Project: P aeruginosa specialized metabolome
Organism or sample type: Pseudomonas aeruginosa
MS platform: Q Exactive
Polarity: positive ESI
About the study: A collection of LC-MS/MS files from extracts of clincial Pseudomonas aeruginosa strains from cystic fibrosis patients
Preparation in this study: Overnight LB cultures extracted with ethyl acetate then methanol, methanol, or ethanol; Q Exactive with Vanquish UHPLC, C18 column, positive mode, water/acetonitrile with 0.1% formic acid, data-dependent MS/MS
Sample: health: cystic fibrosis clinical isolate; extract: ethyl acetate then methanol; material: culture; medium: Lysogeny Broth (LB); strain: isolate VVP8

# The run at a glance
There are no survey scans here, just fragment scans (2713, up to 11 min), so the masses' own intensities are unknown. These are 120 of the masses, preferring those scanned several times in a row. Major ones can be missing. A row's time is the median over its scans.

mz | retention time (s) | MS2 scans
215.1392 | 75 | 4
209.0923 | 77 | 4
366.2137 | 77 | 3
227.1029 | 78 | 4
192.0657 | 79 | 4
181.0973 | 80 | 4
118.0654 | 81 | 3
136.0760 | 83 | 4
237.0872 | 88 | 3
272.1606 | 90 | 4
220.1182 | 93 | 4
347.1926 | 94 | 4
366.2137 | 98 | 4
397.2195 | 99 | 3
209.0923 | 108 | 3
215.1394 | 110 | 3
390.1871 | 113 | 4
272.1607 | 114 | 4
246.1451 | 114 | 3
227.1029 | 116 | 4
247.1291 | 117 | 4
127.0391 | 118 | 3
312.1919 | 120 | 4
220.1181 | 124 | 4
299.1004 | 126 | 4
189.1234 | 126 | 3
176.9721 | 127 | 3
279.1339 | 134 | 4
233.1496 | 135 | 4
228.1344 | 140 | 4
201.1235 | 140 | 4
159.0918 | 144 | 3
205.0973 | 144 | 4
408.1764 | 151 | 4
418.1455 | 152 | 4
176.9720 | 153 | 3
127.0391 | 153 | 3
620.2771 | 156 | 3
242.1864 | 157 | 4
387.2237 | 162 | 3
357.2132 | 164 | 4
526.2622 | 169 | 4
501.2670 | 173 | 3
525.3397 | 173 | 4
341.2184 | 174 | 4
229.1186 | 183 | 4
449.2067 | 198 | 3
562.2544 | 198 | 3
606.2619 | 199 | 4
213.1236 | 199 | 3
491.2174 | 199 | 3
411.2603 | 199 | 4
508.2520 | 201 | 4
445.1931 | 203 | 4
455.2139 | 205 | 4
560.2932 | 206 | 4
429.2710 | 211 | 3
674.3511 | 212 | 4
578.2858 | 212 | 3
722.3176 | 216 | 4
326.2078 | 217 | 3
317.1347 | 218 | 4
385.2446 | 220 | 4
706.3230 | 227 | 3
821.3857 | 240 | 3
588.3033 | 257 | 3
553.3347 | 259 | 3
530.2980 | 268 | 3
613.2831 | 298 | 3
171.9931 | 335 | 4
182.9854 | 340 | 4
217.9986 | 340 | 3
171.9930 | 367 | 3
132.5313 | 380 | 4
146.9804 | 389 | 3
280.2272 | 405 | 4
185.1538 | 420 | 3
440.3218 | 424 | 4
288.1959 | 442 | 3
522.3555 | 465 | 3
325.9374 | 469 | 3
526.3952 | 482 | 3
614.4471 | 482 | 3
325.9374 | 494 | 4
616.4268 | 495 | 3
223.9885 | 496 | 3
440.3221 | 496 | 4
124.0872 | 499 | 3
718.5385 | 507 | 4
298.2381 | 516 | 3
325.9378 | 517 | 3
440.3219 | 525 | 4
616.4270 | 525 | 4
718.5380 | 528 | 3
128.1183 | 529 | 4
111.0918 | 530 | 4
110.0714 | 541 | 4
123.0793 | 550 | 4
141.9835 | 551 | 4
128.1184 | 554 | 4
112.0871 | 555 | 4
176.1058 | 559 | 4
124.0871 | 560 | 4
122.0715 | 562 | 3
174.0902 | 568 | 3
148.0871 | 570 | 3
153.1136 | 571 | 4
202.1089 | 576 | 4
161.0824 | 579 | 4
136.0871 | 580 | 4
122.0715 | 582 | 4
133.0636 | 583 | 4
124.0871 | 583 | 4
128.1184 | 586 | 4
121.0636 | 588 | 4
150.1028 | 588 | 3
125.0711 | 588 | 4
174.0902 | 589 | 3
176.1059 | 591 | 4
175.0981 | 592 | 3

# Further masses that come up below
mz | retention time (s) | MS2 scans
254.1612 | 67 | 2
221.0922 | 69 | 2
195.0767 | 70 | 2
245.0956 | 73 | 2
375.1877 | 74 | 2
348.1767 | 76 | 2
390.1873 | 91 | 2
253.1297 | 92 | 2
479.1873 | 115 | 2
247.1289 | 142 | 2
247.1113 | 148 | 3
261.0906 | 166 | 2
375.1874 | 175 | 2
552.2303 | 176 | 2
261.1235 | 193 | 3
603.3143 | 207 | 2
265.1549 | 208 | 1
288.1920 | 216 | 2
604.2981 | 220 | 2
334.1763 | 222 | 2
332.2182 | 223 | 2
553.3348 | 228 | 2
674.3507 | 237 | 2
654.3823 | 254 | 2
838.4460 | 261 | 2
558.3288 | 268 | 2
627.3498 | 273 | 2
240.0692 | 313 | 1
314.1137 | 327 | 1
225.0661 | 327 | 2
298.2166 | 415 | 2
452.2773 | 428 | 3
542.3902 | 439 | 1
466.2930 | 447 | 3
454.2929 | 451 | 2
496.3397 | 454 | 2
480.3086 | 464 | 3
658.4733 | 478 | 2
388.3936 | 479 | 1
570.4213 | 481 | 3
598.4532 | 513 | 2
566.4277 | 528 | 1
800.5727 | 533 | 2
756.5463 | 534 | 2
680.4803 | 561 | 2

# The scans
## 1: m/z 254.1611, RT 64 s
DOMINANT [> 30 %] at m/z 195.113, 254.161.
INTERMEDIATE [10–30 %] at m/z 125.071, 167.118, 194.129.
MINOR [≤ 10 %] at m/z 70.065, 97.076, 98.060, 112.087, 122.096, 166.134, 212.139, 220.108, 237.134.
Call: Tentatively Verpacamide A, NC(N)=NCCCC1NC(=O)C2CCCN2C1=O or a related isomer (C11H19N5O2, [M+H]+). Confidence 0.60. Class: Carboxylic acids and derivatives.
Fragment ions: 254.161 = precursor; 237.134 = C11H17N4O2+ (NH3 lost); 195.113 = C10H15N2O2+ (CH5N3 lost); 194.129 = C10H16N3O+ (CH4N2O lost); 167.118 = C9H15N2O+ (C2H5N3O lost); 125.071 = C6H9N2O+ (C5H11N3O lost); 98.060 = C5H8NO+ (C6H12N4O lost); 70.065 = C4H8N+ (C7H12N4O2 lost)

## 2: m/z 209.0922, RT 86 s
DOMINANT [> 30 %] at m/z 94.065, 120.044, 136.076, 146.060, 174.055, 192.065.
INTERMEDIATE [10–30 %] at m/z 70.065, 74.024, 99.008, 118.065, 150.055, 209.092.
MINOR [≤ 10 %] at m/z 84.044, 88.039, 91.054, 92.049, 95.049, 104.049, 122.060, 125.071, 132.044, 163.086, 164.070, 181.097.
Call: Putatively Kynurenine (C10H12N2O3, [M+H]+): C(=O)(CC(N)C(=O)O)c1ccccc1N.
Fragment ions: 209.092 = precursor; 192.065 = C10H10NO3+ (NH3 lost); 174.055 = C10H8NO2+ (H2O + NH3 lost); 164.070 = C9H10NO2+ (CH3NO lost); 163.086 = C9H11N2O+ (CH2O2 lost); 150.055 = C8H8NO2+ (C2H5NO lost); 146.060 = C9H8NO+ (CH5NO2 lost); 136.076 = C8H10NO+ from *CC(=O)c1ccccc1N; 132.044 = C8H6NO+ (C2H7NO2 lost); 120.044 = C7H6NO+ from *C(=O)c1ccccc1N; 118.065 = C8H8N+ (C2H5NO3 lost); 104.049 = C7H6N+ (C3H7NO3 lost); 99.008 = C4H3O3+ (C6H10N2 lost); 94.065 = C6H8N+ from *c1ccccc1N; 88.039 = C3H6NO2+ (C7H7NO lost); 74.024 = C2H4NO2+ (C8H9NO lost)

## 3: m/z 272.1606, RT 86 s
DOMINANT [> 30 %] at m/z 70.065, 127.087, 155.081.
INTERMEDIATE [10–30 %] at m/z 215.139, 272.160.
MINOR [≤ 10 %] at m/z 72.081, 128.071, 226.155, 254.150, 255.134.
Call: Tentatively Gly-Pro-Val, CC(C)C(NC(=O)C1CCCN1C(=O)CN)C(=O)O or a related isomer (C12H21N3O4, [M+H]+). Confidence 0.68. Class: Polypeptides.
Fragment ions: 272.160 = precursor; 215.139 = C10H19N2O3+ (C2H3NO lost); 155.081 = C7H11N2O2+ (C5H11NO2 lost); 127.087 = C6H11N2O+ (C6H11NO3 lost); 72.081 = C4H10N+; 70.065 = C4H8N+

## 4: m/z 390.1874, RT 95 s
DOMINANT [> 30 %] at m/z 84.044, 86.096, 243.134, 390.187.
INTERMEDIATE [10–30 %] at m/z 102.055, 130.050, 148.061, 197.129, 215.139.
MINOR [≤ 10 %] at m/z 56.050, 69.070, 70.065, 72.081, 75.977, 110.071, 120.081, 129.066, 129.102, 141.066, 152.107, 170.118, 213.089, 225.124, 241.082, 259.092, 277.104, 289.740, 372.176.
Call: Tentatively Leu-Glu-Glu, CC(C)CC(N)C(=O)NC(CCC(=O)O)C(=O)NC(CCC(=O)O)C(=O)O or a related isomer (C16H27N3O8, [M+H]+). Confidence 0.52. Class: Polypeptides.
Candidates for C16H27N3O8 [M+H]+, with the chance of each: Leu-Glu-Glu, CC(C)CC(N)C(=O)NC(CCC(=O)O)C(=O)NC(CCC(=O)O)C(=O)O, p=0.40; Ile-Glu-Glu, CCC(C)C(N)C(=O)NC(CCC(=O)O)C(=O)NC(CCC(=O)O)C(=O)O, p=0.06; other, p=0.54
Fragment ions: 390.187 = precursor; 372.176 = C16H26N3O7+ (H2O lost); 259.092 = C10H15N2O6+ (C6H13NO2 lost); 243.134 = C11H19N2O4+ (C5H9NO4 lost); 241.082 = C10H13N2O5+ (C6H15NO3 lost); 225.124 = C11H17N2O3+ (C5H11NO5 lost); 215.139 = C10H19N2O3+ (C6H9NO5 lost); 197.129 = C10H17N2O2+ (C6H11NO6 lost); 148.061 = C5H10NO4+; 130.050 = C5H8NO3+; 102.055 = C4H8NO2+; 86.096 = C5H12N+; 84.044 = C4H6NO+

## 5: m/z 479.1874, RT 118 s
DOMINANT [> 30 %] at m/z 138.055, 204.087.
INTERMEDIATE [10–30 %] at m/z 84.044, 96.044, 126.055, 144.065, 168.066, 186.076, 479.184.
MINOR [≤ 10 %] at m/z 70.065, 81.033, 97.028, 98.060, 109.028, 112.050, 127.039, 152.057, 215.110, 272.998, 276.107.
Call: Likely (NAG)(NAM)-None, CC(=O)NC1C(OC2C(CO)OC(O)C(NC(C)=O)C2OC(C)C(=O)O)OC(CO)C(O)C1O or a close isomer (C19H32N2O13, [M+H-H2O]+). Confidence 0.82. Class: Organooxygen compounds.
Candidates, with the chance of each: (NAG)(NAM)-None, CC(=O)NC1C(OC2C(CO)OC(O)C(NC(C)=O)C2OC(C)C(=O)O)OC(CO)C(O)C1O as [M+H-H2O]+, p=0.48; (NAG)(anNAM)-None, CC(=O)NC1C(OC2C3COC(O3)C(NC(C)=O)C2OC(C)C(=O)O)OC(CO)C(O)C1O as [M+H]+, p=0.07; beta-MurNAc-(1->4)-GlcpNAc, CC(=O)NC1C(O)OC(CO)C(OC2OC(CO)C(O)C(OC(C)C(=O)O)C2NC(C)=O)C1O as [M+H-H2O]+, p=0.07; CC(=O)NC1C(OC(=O)C(C)OC2C(O)C(CO)OC(O)C2NC(C)=O)OC(CO)C(O)C1O as [M+H-H2O]+, p=0.03; other, p=0.35
Fragment ions: 479.184 = precursor; 204.087 = C8H14NO5+; 186.076 = C8H12NO4+; 168.066 = C8H10NO3+; 144.065 = C6H10NO3+; 138.055 = C7H8NO2+; 126.055 = C6H8NO2+; 98.060 = C5H8NO+; 96.044 = C5H6NO+; 84.044 = C4H6NO+

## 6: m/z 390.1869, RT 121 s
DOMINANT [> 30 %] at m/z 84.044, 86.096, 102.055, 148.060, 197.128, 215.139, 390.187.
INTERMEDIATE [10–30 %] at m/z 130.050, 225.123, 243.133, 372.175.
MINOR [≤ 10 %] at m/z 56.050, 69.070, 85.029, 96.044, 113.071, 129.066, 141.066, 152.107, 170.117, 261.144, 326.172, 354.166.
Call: Tentatively Glu-Leu-Glu, CC(C)CC(NC(=O)C(N)CCC(=O)O)C(=O)NC(CCC(=O)O)C(=O)O or a related isomer (C16H27N3O8, [M+H]+). Confidence 0.62. Class: Polypeptides.
Fragment ions: 390.187 = precursor; 372.175 = C16H26N3O7+ (H2O lost); 354.166 = C16H24N3O6+ (2 H2O lost); 243.133 = C11H19N2O4+ (C5H9NO4 lost); 225.123 = C11H17N2O3+ (C5H11NO5 lost); 215.139 = C10H19N2O3+ (C6H9NO5 lost); 197.128 = C10H17N2O2+ (C6H11NO6 lost); 170.117 = C9H16NO2+; 152.107 = C9H14NO+; 148.060 = C5H10NO4+; 141.066 = C6H9N2O2+; 130.050 = C5H8NO3+; 129.066 = C5H9N2O2+; 102.055 = C4H8NO2+; 86.096 = C5H12N+; 84.044 = C4H6NO+

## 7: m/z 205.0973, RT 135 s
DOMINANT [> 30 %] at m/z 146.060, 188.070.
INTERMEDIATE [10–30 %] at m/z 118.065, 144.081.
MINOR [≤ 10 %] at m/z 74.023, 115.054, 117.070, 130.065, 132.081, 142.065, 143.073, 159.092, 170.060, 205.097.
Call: [M+H]+, C11H12N2O2, NC(Cc1c[nH]c2ccccc12)C(=O)O, Tryptophan [level 2] The spectrum does not separate it from O=C(O)CNCc1c[nH]c2ccccc12.
Fragment ions: 205.097 = precursor; 188.070 = C11H10NO2+ (NH3 lost); 170.060 = C11H8NO+ (H2O + NH3 lost); 159.092 = C10H11N2+ (CH2O2 lost); 146.060 = C9H8NO+ (C2H5NO lost); 144.081 = C10H10N+ (CH3NO2 lost); 142.065 = C10H8N+ (CH5NO2 lost); 132.081 = C9H10N+ (C2H3NO2 lost); 130.065 = C9H8N+ (C2H5NO2 lost); 118.065 = C8H8N+ (C3H5NO2 lost); 117.070 = C9H9+ (C2H4N2O2 lost); 115.054 = C9H7+ (C2H6N2O2 lost); 74.023 = C2H4NO2+ (C9H9N lost)

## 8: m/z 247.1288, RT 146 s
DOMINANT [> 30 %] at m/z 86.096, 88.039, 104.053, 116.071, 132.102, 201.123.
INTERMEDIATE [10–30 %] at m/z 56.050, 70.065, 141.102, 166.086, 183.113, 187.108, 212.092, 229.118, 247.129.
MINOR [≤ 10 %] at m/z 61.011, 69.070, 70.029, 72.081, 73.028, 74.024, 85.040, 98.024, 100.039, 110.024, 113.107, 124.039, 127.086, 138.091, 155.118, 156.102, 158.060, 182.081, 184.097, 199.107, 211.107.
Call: Tentatively Asp-Ile, CCC(C)C(NC(=O)C(N)CC(=O)O)C(=O)O or a related isomer (C10H18N2O5, [M+H]+). Confidence 0.63. Class: Carboxylic acids and derivatives.
Fragment ions: 247.129 = precursor; 229.118 = C10H17N2O4+ (H2O lost); 212.092 = C10H14NO4+ (H2O + NH3 lost); 201.123 = C9H17N2O3+ (CH2O2 lost); 187.108 = C8H15N2O3+ (C2H4O2 lost); 183.113 = C9H15N2O2+ (CH2O2 + H2O lost); 166.086 = C9H12NO2+; 141.102 = C7H13N2O+ (C3H6O4 lost); 132.102 = C6H14NO2+ (C4H5NO3 lost); 116.071 = C5H10NO2+ (C5H9NO3 lost); 113.107 = C6H13N2+ (C4H6O5 lost); 110.024 = C5H4NO2+; 88.039 = C3H6NO2+ (C7H13NO3 lost); 86.096 = C5H12N+ (C5H7NO5 lost); 70.065 = C4H8N+ (C6H11NO5 lost); 70.029 = C3H4NO+ (C7H15NO4 lost); 69.070 = C5H9+ (C5H10N2O5 lost); 56.050 = C3H6N+ (C7H13NO5 lost)

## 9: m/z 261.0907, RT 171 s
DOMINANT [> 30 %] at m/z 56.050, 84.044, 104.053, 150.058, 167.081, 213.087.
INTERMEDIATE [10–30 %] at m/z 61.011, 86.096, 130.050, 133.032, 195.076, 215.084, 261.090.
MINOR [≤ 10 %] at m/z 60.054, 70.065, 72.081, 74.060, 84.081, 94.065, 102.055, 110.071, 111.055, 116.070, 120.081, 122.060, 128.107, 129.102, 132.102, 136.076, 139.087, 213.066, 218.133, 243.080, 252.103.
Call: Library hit: PyroGlu-Met; C10H16N2O4S; [M+H]+; CSCCC(NC(=O)C1CCC(=O)N1)C(=O)O.
Fragment ions: 261.090 = precursor; 243.080 = C10H15N2O3S+ (H2O lost); 215.084 = C9H15N2O2S+ (CH2O2 lost); 213.087 = C9H13N2O4+ (CH4S lost); 195.076 = C9H11N2O3+; 167.081 = C8H11N2O2+ (C2H6O2S lost); 150.058 = C5H12NO2S+ from *NC(CCSC)C(=O)O; 139.087 = C7H11N2O+ (C3H6O3S lost); 133.032 = C5H9O2S+ from *C(CCSC)C(=O)O; 132.102 = C6H14NO2+ (C4H3NO2S lost); 130.050 = C5H8NO3+ (C5H9NOS lost); 129.102 = C6H13N2O+ (C4H4O3S lost); 122.060 = C7H8NO+ (C3H9NO3S lost); 120.081 = C8H10N+ (C2H7NO4S lost); 116.070 = C5H10NO2+ (C5H7NO2S lost); 104.053 = C4H10NS+ (C6H7NO4 lost); 102.055 = C4H8NO2+ (C6H9NO2S lost); 94.065 = C6H8N+ (C4H9NO4S lost); 86.096 = C5H12N+ (C5H5NO4S lost); 84.081 = C5H10N+ (C5H7NO4S lost); 84.044 = C4H6NO+ from *C1CCC(=O)N1

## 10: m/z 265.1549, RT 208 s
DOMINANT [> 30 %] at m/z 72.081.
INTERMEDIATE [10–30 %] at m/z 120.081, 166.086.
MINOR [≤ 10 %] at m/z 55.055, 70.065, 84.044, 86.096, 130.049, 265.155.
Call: Likely Valylphenylalanine, CC(C)C(N)C(=O)NC(Cc1ccccc1)C(=O)O or a close isomer (C14H20N2O3, [M+H]+). Confidence 0.77. Class: Carboxylic acids and derivatives.
Fragment ions: 265.155 = precursor; 166.086 = C9H12NO2+ (C5H9NO lost); 120.081 = C8H10N+ (C6H11NO3 lost); 72.081 = C4H10N+ (C10H11NO3 lost); 70.065 = C4H8N+ (C10H13NO3 lost); 55.055 = C4H7+

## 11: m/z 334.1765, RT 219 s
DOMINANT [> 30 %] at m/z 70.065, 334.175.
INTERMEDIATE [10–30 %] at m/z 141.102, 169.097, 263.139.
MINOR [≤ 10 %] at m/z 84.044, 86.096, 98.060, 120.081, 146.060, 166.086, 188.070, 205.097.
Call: Likely Ala-Pro-Phe, CC(N)C(=O)N1CCCC1C(=O)NC(Cc1ccccc1)C(=O)O or a close isomer (C17H23N3O4, [M+H]+). Confidence 0.75. Class: Polypeptides.
Fragment ions: 334.175 = precursor; 263.139 = C14H19N2O3+ (C3H5NO lost); 188.070 = C11H10NO2+ (C6H14N2O2 lost); 169.097 = C8H13N2O2+ (C9H11NO2 lost); 141.102 = C7H13N2O+ (C10H11NO3 lost); 120.081 = C8H10N+; 70.065 = C4H8N+

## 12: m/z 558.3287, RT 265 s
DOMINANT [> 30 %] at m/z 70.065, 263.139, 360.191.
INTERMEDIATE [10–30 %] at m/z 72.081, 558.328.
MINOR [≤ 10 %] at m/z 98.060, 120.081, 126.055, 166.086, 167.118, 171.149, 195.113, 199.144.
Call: Likely CC(C)C(N)C(=O)NC(C(=O)N1CCCC1C(=O)N1CCCC1C(=O)NC(Cc1ccccc1)C(=O)O)C(C)C or a close isomer (C29H43N5O6, [M+H]+). Confidence 0.78. Class: Polypeptides.
Fragment ions: 558.328 = precursor; 360.191 = C19H26N3O4+ (C10H18N2O2 lost); 263.139 = C14H19N2O3+; 126.055 = C6H8NO2+; 98.060 = C5H8NO+; 72.081 = C4H10N+; 70.065 = C4H8N+

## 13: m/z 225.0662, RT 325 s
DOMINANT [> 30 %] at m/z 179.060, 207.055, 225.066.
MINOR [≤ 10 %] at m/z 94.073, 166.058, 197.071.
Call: [M+H]+ of C13H8N2O2, probably phenazine-1-carboxylic acid, O=C(O)c1cccc2nc3ccccc3nc12. Confidence 0.90. Class: Diazanaphthalenes.
Candidates for C13H8N2O2 [M+H]+, with the chance of each: phenazine-1-carboxylic acid, O=C(O)c1cccc2nc3ccccc3nc12, p=0.90; other, p=0.10
Fragment ions: 225.066 = precursor; 207.055 = C13H7N2O+ (H2O lost); 197.071 = C12H9N2O+ (CO lost); 179.060 = C12H7N2+ (CH2O2 lost)

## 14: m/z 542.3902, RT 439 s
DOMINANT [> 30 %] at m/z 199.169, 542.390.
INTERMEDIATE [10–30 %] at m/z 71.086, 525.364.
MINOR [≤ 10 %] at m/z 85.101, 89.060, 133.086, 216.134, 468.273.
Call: [M+NH4]+ of C26H52O10, probably CCCCCCCCCC(=O)OCCOCCOCCOCCOCCOCCOCCOCCO. Confidence 0.71. Class: Fatty Acyls.
Candidates for C26H52O10 [M+NH4]+, with the chance of each: CCCCCCCCCC(=O)OCCOCCOCCOCCOCCOCCOCCOCCO, p=0.71; other, p=0.29
Fragment ions: 542.390 = precursor; 525.364 = C26H53O10+ (NH3 lost); 199.169 = C12H23O2+ from *CCOC(=O)CCCCCCCCC; 133.086 = C6H13O3+ from *CCOCCOCCO; 89.060 = C4H9O2+ from *CCOCCO; 85.101 = C6H13+ from *CCCCCC; 71.086 = C5H11+ from *CCCCC

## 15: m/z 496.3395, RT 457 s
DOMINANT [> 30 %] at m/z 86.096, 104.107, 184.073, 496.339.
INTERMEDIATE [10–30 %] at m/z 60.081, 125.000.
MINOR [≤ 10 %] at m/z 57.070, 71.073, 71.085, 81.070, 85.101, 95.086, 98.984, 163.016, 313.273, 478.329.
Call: Level 3: LPC 16:0 | C24H50NO7P | [M+H]+.
Fragment ions: 496.339 = precursor; 478.329 = C24H49NO6P+ (H2O lost); 184.073 = C5H15NO4P+; 125.000 = C2H6O4P+; 104.107 = C5H14NO+; 86.096 = C5H12N+; 60.081 = C3H10N+

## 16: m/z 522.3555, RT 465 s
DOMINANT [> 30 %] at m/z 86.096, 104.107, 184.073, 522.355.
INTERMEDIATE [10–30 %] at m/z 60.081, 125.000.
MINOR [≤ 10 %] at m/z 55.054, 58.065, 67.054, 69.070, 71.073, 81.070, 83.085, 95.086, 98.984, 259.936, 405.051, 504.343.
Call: Lipid: LPC 18:1 (C26H52NO7P, [M+H]+). Double-bond position and branching are not determined.
Fragment ions: 522.355 = precursor; 184.073 = C5H15NO4P+; 125.000 = C2H6O4P+; 104.107 = C5H14NO+; 86.096 = C5H12N+; 60.081 = C3H10N+

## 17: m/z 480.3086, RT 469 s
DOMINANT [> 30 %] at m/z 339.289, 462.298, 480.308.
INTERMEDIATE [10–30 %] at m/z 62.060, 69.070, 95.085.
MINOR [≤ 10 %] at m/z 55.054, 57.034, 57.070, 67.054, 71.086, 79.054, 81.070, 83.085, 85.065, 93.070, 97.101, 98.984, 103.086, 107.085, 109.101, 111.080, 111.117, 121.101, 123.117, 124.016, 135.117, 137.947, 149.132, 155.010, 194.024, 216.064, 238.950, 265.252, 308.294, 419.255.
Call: [M+H]+ of LPE 18:1, C23H46NO7P (rule-based lipid annotation).
Fragment ions: 480.308 = precursor; 462.298 = C23H45NO6P+ (H2O lost); 419.255 = C21H40O6P+ (C2H7NO lost); 339.289 = C21H39O3+ (C2H8NO4P lost); 308.294 = C20H38NO+ (C3H9O6P lost); 155.010 = C3H8O5P+; 121.101 = C9H13+; 109.101 = C8H13+; 98.984 = H4O4P+; 97.101 = C7H13+; 95.085 = C7H11+; 93.070 = C7H9+; 83.085 = C6H11+; 81.070 = C6H9+; 79.054 = C6H7+; 69.070 = C5H9+; 67.054 = C5H7+; 62.060 = C2H8NO+; 57.070 = C4H9+; 57.034 = C3H5O+; 55.054 = C4H7+

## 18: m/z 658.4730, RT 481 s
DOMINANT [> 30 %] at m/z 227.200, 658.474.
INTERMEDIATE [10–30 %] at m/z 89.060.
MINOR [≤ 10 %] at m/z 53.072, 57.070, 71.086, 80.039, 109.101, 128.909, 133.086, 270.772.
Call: Likely CCCCCCCCCCCC(=O)OCCOCCOCCOCCOCCOCCOCCOCCOCCOCCO or a close isomer (C32H64O12, [M+NH4]+). Confidence 0.73. Class: Fatty Acyls.
Fragment ions: 658.474 = precursor; 227.200 = C14H27O2+; 133.086 = C6H13O3+; 109.101 = C8H13+; 89.060 = C4H9O2+; 71.086 = C5H11+; 57.070 = C4H9+

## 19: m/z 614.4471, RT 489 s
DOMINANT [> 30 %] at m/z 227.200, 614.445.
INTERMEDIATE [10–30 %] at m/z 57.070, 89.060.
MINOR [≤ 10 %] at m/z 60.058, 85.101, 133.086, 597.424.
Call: Likely CCCCCCCCCCCC(=O)OCCOCCOCCOCCOCCOCCOCCOCCOCCO or a close isomer (C30H60O11, [M+NH4]+). Confidence 0.72. Class: Fatty Acyls.
Fragment ions: 614.445 = precursor; 227.200 = C14H27O2+; 133.086 = C6H13O3+; 89.060 = C4H9O2+; 85.101 = C6H13+; 57.070 = C4H9+

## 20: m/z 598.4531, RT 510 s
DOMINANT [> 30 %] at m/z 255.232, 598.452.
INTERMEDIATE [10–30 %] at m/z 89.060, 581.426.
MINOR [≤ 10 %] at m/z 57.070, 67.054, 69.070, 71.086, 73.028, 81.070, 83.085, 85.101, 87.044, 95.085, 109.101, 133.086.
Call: Likely CCCCCCCCCCCCCC(=O)OCCOCCOCCOCCOCCOCCOCCOCCO or a close isomer (C30H60O10, [M+NH4]+). Confidence 0.75.
Fragment ions: 598.452 = precursor; 581.426 = C30H61O10+ (NH3 lost); 255.232 = C16H31O2+; 89.060 = C4H9O2+; 71.086 = C5H11+; 57.070 = C4H9+

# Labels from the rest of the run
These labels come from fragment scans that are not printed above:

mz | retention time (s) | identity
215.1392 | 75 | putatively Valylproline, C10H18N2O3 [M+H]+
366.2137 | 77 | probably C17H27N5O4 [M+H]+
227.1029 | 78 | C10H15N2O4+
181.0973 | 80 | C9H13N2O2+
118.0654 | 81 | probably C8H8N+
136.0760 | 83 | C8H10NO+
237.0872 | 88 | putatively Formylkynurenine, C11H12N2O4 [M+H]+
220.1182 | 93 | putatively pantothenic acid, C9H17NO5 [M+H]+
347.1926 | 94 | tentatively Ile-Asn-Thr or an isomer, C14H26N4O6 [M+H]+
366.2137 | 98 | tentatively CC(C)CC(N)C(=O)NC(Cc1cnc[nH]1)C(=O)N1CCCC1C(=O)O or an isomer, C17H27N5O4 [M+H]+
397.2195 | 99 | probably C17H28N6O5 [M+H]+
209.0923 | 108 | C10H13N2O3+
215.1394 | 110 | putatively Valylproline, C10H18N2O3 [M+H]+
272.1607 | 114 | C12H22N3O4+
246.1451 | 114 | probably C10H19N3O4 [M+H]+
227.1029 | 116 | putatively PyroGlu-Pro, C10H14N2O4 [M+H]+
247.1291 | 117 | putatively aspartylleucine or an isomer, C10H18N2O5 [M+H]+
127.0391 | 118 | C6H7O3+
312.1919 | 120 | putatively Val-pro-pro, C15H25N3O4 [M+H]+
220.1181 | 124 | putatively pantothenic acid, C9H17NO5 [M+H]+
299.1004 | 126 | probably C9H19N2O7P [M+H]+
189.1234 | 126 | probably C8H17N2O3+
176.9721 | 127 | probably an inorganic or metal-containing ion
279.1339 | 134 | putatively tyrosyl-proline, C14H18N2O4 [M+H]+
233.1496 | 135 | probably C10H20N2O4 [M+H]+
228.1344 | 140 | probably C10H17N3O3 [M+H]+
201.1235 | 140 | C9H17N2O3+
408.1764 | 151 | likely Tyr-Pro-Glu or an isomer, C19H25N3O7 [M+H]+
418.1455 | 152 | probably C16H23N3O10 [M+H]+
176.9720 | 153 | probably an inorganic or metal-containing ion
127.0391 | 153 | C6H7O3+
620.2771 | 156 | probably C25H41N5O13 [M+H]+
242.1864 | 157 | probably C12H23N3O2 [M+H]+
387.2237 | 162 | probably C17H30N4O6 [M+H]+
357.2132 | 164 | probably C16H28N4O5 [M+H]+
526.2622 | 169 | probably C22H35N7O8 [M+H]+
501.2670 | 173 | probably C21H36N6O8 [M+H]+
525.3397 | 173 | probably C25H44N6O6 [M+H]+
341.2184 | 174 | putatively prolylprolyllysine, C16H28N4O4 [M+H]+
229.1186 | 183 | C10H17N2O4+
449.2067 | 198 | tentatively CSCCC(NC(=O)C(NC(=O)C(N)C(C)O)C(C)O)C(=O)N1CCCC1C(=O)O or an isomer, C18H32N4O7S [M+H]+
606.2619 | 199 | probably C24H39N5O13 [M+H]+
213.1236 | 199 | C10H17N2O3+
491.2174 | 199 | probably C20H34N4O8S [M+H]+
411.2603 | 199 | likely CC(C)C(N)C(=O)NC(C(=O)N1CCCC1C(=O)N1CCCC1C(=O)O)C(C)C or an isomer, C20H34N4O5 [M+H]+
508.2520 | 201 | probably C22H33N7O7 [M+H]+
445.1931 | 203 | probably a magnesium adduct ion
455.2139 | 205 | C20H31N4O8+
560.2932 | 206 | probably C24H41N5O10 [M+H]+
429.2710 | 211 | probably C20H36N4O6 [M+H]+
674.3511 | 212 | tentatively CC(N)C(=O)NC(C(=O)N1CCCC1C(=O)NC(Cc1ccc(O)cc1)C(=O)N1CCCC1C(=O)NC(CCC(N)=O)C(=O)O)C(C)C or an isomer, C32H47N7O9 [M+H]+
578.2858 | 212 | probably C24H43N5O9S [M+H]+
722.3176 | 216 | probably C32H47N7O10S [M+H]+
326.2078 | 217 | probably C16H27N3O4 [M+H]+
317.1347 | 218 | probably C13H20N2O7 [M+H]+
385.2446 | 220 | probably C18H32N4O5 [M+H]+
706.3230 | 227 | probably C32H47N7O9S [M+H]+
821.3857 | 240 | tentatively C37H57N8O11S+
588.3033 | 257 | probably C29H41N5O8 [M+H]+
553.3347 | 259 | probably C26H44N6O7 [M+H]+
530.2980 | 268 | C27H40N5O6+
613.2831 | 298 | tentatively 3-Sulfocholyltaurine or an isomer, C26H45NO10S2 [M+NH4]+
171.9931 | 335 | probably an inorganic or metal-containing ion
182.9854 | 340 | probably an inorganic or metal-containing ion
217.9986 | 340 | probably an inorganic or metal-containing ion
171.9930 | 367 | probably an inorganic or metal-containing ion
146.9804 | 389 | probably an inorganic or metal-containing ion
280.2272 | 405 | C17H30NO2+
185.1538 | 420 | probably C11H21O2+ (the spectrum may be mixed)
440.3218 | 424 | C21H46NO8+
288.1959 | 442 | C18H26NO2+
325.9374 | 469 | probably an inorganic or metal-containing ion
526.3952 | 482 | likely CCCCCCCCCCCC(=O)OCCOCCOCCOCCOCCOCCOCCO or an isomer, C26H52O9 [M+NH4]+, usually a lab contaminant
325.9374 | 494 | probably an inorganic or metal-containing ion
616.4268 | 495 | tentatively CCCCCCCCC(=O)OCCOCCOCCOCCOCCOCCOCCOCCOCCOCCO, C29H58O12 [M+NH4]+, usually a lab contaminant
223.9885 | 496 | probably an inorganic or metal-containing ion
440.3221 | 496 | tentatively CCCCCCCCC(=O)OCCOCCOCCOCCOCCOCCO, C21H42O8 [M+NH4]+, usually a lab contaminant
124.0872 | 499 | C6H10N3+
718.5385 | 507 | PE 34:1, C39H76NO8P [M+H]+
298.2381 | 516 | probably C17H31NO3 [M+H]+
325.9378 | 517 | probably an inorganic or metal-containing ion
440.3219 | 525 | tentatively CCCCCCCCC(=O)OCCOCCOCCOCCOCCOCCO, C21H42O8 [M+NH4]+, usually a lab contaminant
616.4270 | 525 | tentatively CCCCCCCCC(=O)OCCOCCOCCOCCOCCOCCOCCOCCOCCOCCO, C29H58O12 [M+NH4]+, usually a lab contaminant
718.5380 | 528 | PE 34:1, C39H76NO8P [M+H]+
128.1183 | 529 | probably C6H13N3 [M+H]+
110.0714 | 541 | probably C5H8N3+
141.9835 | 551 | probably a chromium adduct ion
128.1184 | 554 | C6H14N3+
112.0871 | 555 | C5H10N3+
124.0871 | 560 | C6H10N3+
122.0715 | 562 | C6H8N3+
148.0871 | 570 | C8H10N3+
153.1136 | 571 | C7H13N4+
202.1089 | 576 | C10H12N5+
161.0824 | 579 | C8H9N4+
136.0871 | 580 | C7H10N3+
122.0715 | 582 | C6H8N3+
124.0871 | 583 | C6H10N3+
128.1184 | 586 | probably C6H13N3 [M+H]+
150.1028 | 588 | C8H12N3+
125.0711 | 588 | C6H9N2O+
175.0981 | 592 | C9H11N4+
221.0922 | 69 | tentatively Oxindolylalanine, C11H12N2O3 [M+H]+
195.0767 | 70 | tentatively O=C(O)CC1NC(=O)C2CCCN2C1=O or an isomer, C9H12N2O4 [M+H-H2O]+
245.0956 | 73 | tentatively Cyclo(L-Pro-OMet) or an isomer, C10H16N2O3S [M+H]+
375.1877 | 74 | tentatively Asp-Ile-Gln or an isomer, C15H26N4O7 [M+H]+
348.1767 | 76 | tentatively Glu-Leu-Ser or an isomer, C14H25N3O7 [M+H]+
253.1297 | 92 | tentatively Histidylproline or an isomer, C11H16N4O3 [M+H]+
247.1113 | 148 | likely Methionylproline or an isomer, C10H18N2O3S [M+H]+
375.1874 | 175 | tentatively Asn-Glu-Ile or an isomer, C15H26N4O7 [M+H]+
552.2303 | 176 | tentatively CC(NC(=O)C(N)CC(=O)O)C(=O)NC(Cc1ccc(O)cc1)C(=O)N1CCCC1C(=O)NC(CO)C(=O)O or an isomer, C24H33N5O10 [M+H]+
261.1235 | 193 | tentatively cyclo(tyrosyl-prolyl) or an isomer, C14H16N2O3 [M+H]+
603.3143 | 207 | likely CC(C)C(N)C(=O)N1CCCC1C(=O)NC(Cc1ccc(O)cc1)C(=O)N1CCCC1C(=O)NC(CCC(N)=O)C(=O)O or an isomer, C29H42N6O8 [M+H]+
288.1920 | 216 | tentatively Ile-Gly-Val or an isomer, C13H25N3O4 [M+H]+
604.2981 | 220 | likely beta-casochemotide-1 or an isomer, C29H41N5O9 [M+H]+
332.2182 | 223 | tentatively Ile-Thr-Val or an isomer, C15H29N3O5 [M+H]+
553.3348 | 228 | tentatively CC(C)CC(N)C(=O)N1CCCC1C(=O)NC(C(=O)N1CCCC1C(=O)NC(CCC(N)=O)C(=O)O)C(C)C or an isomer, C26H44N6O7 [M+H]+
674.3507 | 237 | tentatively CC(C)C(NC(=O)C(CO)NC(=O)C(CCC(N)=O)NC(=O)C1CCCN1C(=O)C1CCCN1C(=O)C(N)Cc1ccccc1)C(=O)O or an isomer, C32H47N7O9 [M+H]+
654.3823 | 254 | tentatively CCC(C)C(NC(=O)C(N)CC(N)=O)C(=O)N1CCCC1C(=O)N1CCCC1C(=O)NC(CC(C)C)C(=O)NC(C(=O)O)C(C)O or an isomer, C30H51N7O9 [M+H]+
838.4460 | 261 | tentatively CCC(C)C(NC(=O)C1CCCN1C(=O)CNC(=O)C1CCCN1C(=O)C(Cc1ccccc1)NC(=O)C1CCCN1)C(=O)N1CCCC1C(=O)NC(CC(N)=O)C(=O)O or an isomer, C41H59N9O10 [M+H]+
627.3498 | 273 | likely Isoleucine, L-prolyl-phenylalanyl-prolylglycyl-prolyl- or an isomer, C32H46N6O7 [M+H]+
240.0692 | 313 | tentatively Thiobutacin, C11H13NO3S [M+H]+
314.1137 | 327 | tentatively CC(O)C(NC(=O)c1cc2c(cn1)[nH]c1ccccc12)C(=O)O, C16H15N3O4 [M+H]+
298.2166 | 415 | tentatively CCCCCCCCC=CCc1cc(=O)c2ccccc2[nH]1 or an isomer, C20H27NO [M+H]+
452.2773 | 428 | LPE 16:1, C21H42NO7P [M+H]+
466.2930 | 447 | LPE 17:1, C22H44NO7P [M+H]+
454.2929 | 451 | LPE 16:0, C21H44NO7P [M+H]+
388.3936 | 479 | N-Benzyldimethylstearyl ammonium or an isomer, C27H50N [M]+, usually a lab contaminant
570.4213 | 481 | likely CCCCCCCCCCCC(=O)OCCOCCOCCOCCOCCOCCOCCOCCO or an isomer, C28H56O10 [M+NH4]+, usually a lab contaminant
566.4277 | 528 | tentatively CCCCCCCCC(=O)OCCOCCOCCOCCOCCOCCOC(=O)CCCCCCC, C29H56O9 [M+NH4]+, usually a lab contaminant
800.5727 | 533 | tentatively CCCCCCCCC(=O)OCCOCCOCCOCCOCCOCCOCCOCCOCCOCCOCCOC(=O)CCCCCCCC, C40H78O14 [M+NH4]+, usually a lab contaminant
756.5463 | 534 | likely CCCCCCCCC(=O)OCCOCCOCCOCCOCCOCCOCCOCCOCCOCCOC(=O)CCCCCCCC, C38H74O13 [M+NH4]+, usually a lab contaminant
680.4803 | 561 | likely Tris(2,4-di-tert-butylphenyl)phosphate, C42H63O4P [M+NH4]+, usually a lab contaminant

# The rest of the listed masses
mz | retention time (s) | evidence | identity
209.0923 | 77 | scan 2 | putatively Kynurenine, C10H12N2O3 [M+H]+
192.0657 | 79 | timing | probably [M+H-NH3]+ of the molecule that gives 209.0923 (putatively Kynurenine)
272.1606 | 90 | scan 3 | tentatively Gly-Pro-Val or an isomer, C12H21N3O4 [M+H]+
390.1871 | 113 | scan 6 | tentatively Glu-Leu-Glu or an isomer, C16H27N3O8 [M+H]+
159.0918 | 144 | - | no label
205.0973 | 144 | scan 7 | putatively Tryptophan or an isomer, C11H12N2O2 [M+H]+
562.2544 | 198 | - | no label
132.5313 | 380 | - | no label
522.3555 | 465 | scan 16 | LPC 18:1, C26H52NO7P [M+H]+
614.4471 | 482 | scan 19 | likely CCCCCCCCCCCC(=O)OCCOCCOCCOCCOCCOCCOCCOCCOCCO or an isomer, C30H60O11 [M+NH4]+, usually a lab contaminant
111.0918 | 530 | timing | probably [M+H-NH3]+ of the molecule that gives 128.1183 (C6H13N3)
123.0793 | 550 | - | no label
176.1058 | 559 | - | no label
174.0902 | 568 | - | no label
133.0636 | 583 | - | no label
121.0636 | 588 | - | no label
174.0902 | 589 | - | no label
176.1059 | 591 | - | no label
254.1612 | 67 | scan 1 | tentatively Verpacamide A or an isomer, C11H19N5O2 [M+H]+
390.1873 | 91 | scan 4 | tentatively Leu-Glu-Glu or an isomer, C16H27N3O8 [M+H]+
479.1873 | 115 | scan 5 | likely (NAG)(NAM)-None or an isomer, C19H32N2O13 [M+H-H2O]+
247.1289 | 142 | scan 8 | tentatively Asp-Ile or an isomer, C10H18N2O5 [M+H]+
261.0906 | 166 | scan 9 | putatively PyroGlu-Met, C10H16N2O4S [M+H]+
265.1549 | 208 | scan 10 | likely Valylphenylalanine or an isomer, C14H20N2O3 [M+H]+
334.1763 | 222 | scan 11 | likely Ala-Pro-Phe or an isomer, C17H23N3O4 [M+H]+
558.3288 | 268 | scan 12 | likely CC(C)C(N)C(=O)NC(C(=O)N1CCCC1C(=O)N1CCCC1C(=O)NC(Cc1ccccc1)C(=O)O)C(C)C or an isomer, C29H43N5O6 [M+H]+
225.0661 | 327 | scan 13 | likely phenazine-1-carboxylic acid, C13H8N2O2 [M+H]+
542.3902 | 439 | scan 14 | likely CCCCCCCCCC(=O)OCCOCCOCCOCCOCCOCCOCCOCCO, C26H52O10 [M+NH4]+, usually a lab contaminant
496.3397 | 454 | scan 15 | LPC 16:0, C24H50NO7P [M+H]+
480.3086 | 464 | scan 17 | LPE 18:1, C23H46NO7P [M+H]+
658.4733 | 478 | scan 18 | likely CCCCCCCCCCCC(=O)OCCOCCOCCOCCOCCOCCOCCOCCOCCOCCO or an isomer, C32H64O12 [M+NH4]+, usually a lab contaminant
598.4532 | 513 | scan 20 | likely CCCCCCCCCCCCCC(=O)OCCOCCOCCOCCOCCOCCOCCOCCO or an isomer, C30H60O10 [M+NH4]+, usually a lab contaminant

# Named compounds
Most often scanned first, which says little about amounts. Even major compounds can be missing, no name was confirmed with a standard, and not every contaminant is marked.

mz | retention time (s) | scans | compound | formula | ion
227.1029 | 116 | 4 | putatively PyroGlu-Pro | C10H14N2O4 | [M+H]+
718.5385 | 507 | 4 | PE 34:1 | C39H76NO8P | [M+H]+
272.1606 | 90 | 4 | tentatively Gly-Pro-Val or an isomer | C12H21N3O4 | [M+H]+
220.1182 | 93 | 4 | putatively pantothenic acid | C9H17NO5 | [M+H]+
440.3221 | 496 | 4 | tentatively CCCCCCCCC(=O)OCCOCCOCCOCCOCCOCCO, usually a lab contaminant | C21H42O8 | [M+NH4]+
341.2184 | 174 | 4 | putatively prolylprolyllysine | C16H28N4O4 | [M+H]+
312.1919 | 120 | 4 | putatively Val-pro-pro | C15H25N3O4 | [M+H]+
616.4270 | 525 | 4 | tentatively CCCCCCCCC(=O)OCCOCCOCCOCCOCCOCCOCCOCCOCCOCCO, usually a lab contaminant | C29H58O12 | [M+NH4]+
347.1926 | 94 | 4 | tentatively Ile-Asn-Thr or an isomer | C14H26N4O6 | [M+H]+
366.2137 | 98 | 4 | tentatively CC(C)CC(N)C(=O)NC(Cc1cnc[nH]1)C(=O)N1CCCC1C(=O)O or an isomer | C17H27N5O4 | [M+H]+
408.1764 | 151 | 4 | likely Tyr-Pro-Glu or an isomer | C19H25N3O7 | [M+H]+
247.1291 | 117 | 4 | putatively aspartylleucine or an isomer | C10H18N2O5 | [M+H]+
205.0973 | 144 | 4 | putatively Tryptophan or an isomer | C11H12N2O2 | [M+H]+
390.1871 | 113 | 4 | tentatively Glu-Leu-Glu or an isomer | C16H27N3O8 | [M+H]+
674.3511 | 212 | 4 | tentatively CC(N)C(=O)NC(C(=O)N1CCCC1C(=O)NC(Cc1ccc(O)cc1)C(=O)N1CCCC1C(=O)NC(CCC(N)=O)C(=O)O)C(C)C or an isomer | C32H47N7O9 | [M+H]+
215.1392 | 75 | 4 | putatively Valylproline | C10H18N2O3 | [M+H]+
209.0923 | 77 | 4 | putatively Kynurenine | C10H12N2O3 | [M+H]+
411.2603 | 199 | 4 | likely CC(C)C(N)C(=O)NC(C(=O)N1CCCC1C(=O)N1CCCC1C(=O)O)C(C)C or an isomer | C20H34N4O5 | [M+H]+
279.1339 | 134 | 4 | putatively tyrosyl-proline | C14H18N2O4 | [M+H]+
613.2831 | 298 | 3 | tentatively 3-Sulfocholyltaurine or an isomer | C26H45NO10S2 | [M+NH4]+
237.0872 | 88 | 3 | putatively Formylkynurenine | C11H12N2O4 | [M+H]+
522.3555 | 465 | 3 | LPC 18:1 | C26H52NO7P | [M+H]+
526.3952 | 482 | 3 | likely CCCCCCCCCCCC(=O)OCCOCCOCCOCCOCCOCCOCCO or an isomer, usually a lab contaminant | C26H52O9 | [M+NH4]+
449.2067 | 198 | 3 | tentatively CSCCC(NC(=O)C(NC(=O)C(N)C(C)O)C(C)O)C(=O)N1CCCC1C(=O)O or an isomer | C18H32N4O7S | [M+H]+
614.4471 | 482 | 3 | likely CCCCCCCCCCCC(=O)OCCOCCOCCOCCOCCOCCOCCOCCOCCO or an isomer, usually a lab contaminant | C30H60O11 | [M+NH4]+
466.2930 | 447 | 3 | LPE 17:1 | C22H44NO7P | [M+H]+
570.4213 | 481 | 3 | likely CCCCCCCCCCCC(=O)OCCOCCOCCOCCOCCOCCOCCOCCO or an isomer, usually a lab contaminant | C28H56O10 | [M+NH4]+
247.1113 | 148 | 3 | likely Methionylproline or an isomer | C10H18N2O3S | [M+H]+
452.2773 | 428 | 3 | LPE 16:1 | C21H42NO7P | [M+H]+
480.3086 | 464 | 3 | LPE 18:1 | C23H46NO7P | [M+H]+
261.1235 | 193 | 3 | tentatively cyclo(tyrosyl-prolyl) or an isomer | C14H16N2O3 | [M+H]+
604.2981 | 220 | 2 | likely beta-casochemotide-1 or an isomer | C29H41N5O9 | [M+H]+
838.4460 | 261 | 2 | tentatively CCC(C)C(NC(=O)C1CCCN1C(=O)CNC(=O)C1CCCN1C(=O)C(Cc1ccccc1)NC(=O)C1CCCN1)C(=O)N1CCCC1C(=O)NC(CC(N)=O)C(=O)O or an isomer | C41H59N9O10 | [M+H]+
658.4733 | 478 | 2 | likely CCCCCCCCCCCC(=O)OCCOCCOCCOCCOCCOCCOCCOCCOCCOCCO or an isomer, usually a lab contaminant | C32H64O12 | [M+NH4]+
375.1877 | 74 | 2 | tentatively Asp-Ile-Gln or an isomer | C15H26N4O7 | [M+H]+
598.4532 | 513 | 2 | likely CCCCCCCCCCCCCC(=O)OCCOCCOCCOCCOCCOCCOCCOCCO or an isomer, usually a lab contaminant | C30H60O10 | [M+NH4]+
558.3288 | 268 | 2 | likely CC(C)C(N)C(=O)NC(C(=O)N1CCCC1C(=O)N1CCCC1C(=O)NC(Cc1ccccc1)C(=O)O)C(C)C or an isomer | C29H43N5O6 | [M+H]+
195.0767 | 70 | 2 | tentatively O=C(O)CC1NC(=O)C2CCCN2C1=O or an isomer | C9H12N2O4 | [M+H-H2O]+
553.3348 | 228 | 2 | tentatively CC(C)CC(N)C(=O)N1CCCC1C(=O)NC(C(=O)N1CCCC1C(=O)NC(CCC(N)=O)C(=O)O)C(C)C or an isomer | C26H44N6O7 | [M+H]+
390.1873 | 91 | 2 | tentatively Leu-Glu-Glu or an isomer | C16H27N3O8 | [M+H]+
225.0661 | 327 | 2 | likely phenazine-1-carboxylic acid | C13H8N2O2 | [M+H]+
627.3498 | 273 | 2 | likely Isoleucine, L-prolyl-phenylalanyl-prolylglycyl-prolyl- or an isomer | C32H46N6O7 | [M+H]+
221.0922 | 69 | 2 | tentatively Oxindolylalanine | C11H12N2O3 | [M+H]+
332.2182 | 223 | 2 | tentatively Ile-Thr-Val or an isomer | C15H29N3O5 | [M+H]+
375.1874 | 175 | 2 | tentatively Asn-Glu-Ile or an isomer | C15H26N4O7 | [M+H]+
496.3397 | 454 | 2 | LPC 16:0 | C24H50NO7P | [M+H]+
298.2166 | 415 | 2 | tentatively CCCCCCCCC=CCc1cc(=O)c2ccccc2[nH]1 or an isomer | C20H27NO | [M+H]+
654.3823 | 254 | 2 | tentatively CCC(C)C(NC(=O)C(N)CC(N)=O)C(=O)N1CCCC1C(=O)N1CCCC1C(=O)NC(CC(C)C)C(=O)NC(C(=O)O)C(C)O or an isomer | C30H51N7O9 | [M+H]+
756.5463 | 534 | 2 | likely CCCCCCCCC(=O)OCCOCCOCCOCCOCCOCCOCCOCCOCCOCCOC(=O)CCCCCCCC, usually a lab contaminant | C38H74O13 | [M+NH4]+
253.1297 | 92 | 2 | tentatively Histidylproline or an isomer | C11H16N4O3 | [M+H]+
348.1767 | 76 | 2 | tentatively Glu-Leu-Ser or an isomer | C14H25N3O7 | [M+H]+
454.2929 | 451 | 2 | LPE 16:0 | C21H44NO7P | [M+H]+
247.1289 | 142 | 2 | tentatively Asp-Ile or an isomer | C10H18N2O5 | [M+H]+
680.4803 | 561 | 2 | likely Tris(2,4-di-tert-butylphenyl)phosphate, usually a lab contaminant | C42H63O4P | [M+NH4]+
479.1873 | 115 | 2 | likely (NAG)(NAM)-None or an isomer | C19H32N2O13 | [M+H-H2O]+
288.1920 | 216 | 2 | tentatively Ile-Gly-Val or an isomer | C13H25N3O4 | [M+H]+
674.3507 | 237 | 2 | tentatively CC(C)C(NC(=O)C(CO)NC(=O)C(CCC(N)=O)NC(=O)C1CCCN1C(=O)C1CCCN1C(=O)C(N)Cc1ccccc1)C(=O)O or an isomer | C32H47N7O9 | [M+H]+
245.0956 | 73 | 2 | tentatively Cyclo(L-Pro-OMet) or an isomer | C10H16N2O3S | [M+H]+
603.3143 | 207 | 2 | likely CC(C)C(N)C(=O)N1CCCC1C(=O)NC(Cc1ccc(O)cc1)C(=O)N1CCCC1C(=O)NC(CCC(N)=O)C(=O)O or an isomer | C29H42N6O8 | [M+H]+
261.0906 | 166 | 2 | putatively PyroGlu-Met | C10H16N2O4S | [M+H]+
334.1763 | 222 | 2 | likely Ala-Pro-Phe or an isomer | C17H23N3O4 | [M+H]+
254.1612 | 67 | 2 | tentatively Verpacamide A or an isomer | C11H19N5O2 | [M+H]+
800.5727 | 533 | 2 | tentatively CCCCCCCCC(=O)OCCOCCOCCOCCOCCOCCOCCOCCOCCOCCOCCOC(=O)CCCCCCCC, usually a lab contaminant | C40H78O14 | [M+NH4]+
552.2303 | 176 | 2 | tentatively CC(NC(=O)C(N)CC(=O)O)C(=O)NC(Cc1ccc(O)cc1)C(=O)N1CCCC1C(=O)NC(CO)C(=O)O or an isomer | C24H33N5O10 | [M+H]+
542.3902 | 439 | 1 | likely CCCCCCCCCC(=O)OCCOCCOCCOCCOCCOCCOCCOCCO, usually a lab contaminant | C26H52O10 | [M+NH4]+
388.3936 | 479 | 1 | N-Benzyldimethylstearyl ammonium or an isomer, usually a lab contaminant | C27H50N | [M]+
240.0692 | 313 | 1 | tentatively Thiobutacin | C11H13NO3S | [M+H]+
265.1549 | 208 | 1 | likely Valylphenylalanine or an isomer | C14H20N2O3 | [M+H]+
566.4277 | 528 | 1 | tentatively CCCCCCCCC(=O)OCCOCCOCCOCCOCCOCCOC(=O)CCCCCCC, usually a lab contaminant | C29H56O9 | [M+NH4]+
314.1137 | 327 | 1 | tentatively CC(O)C(NC(=O)c1cc2c(cn1)[nH]c1ccccc12)C(=O)O | C16H15N3O4 | [M+H]+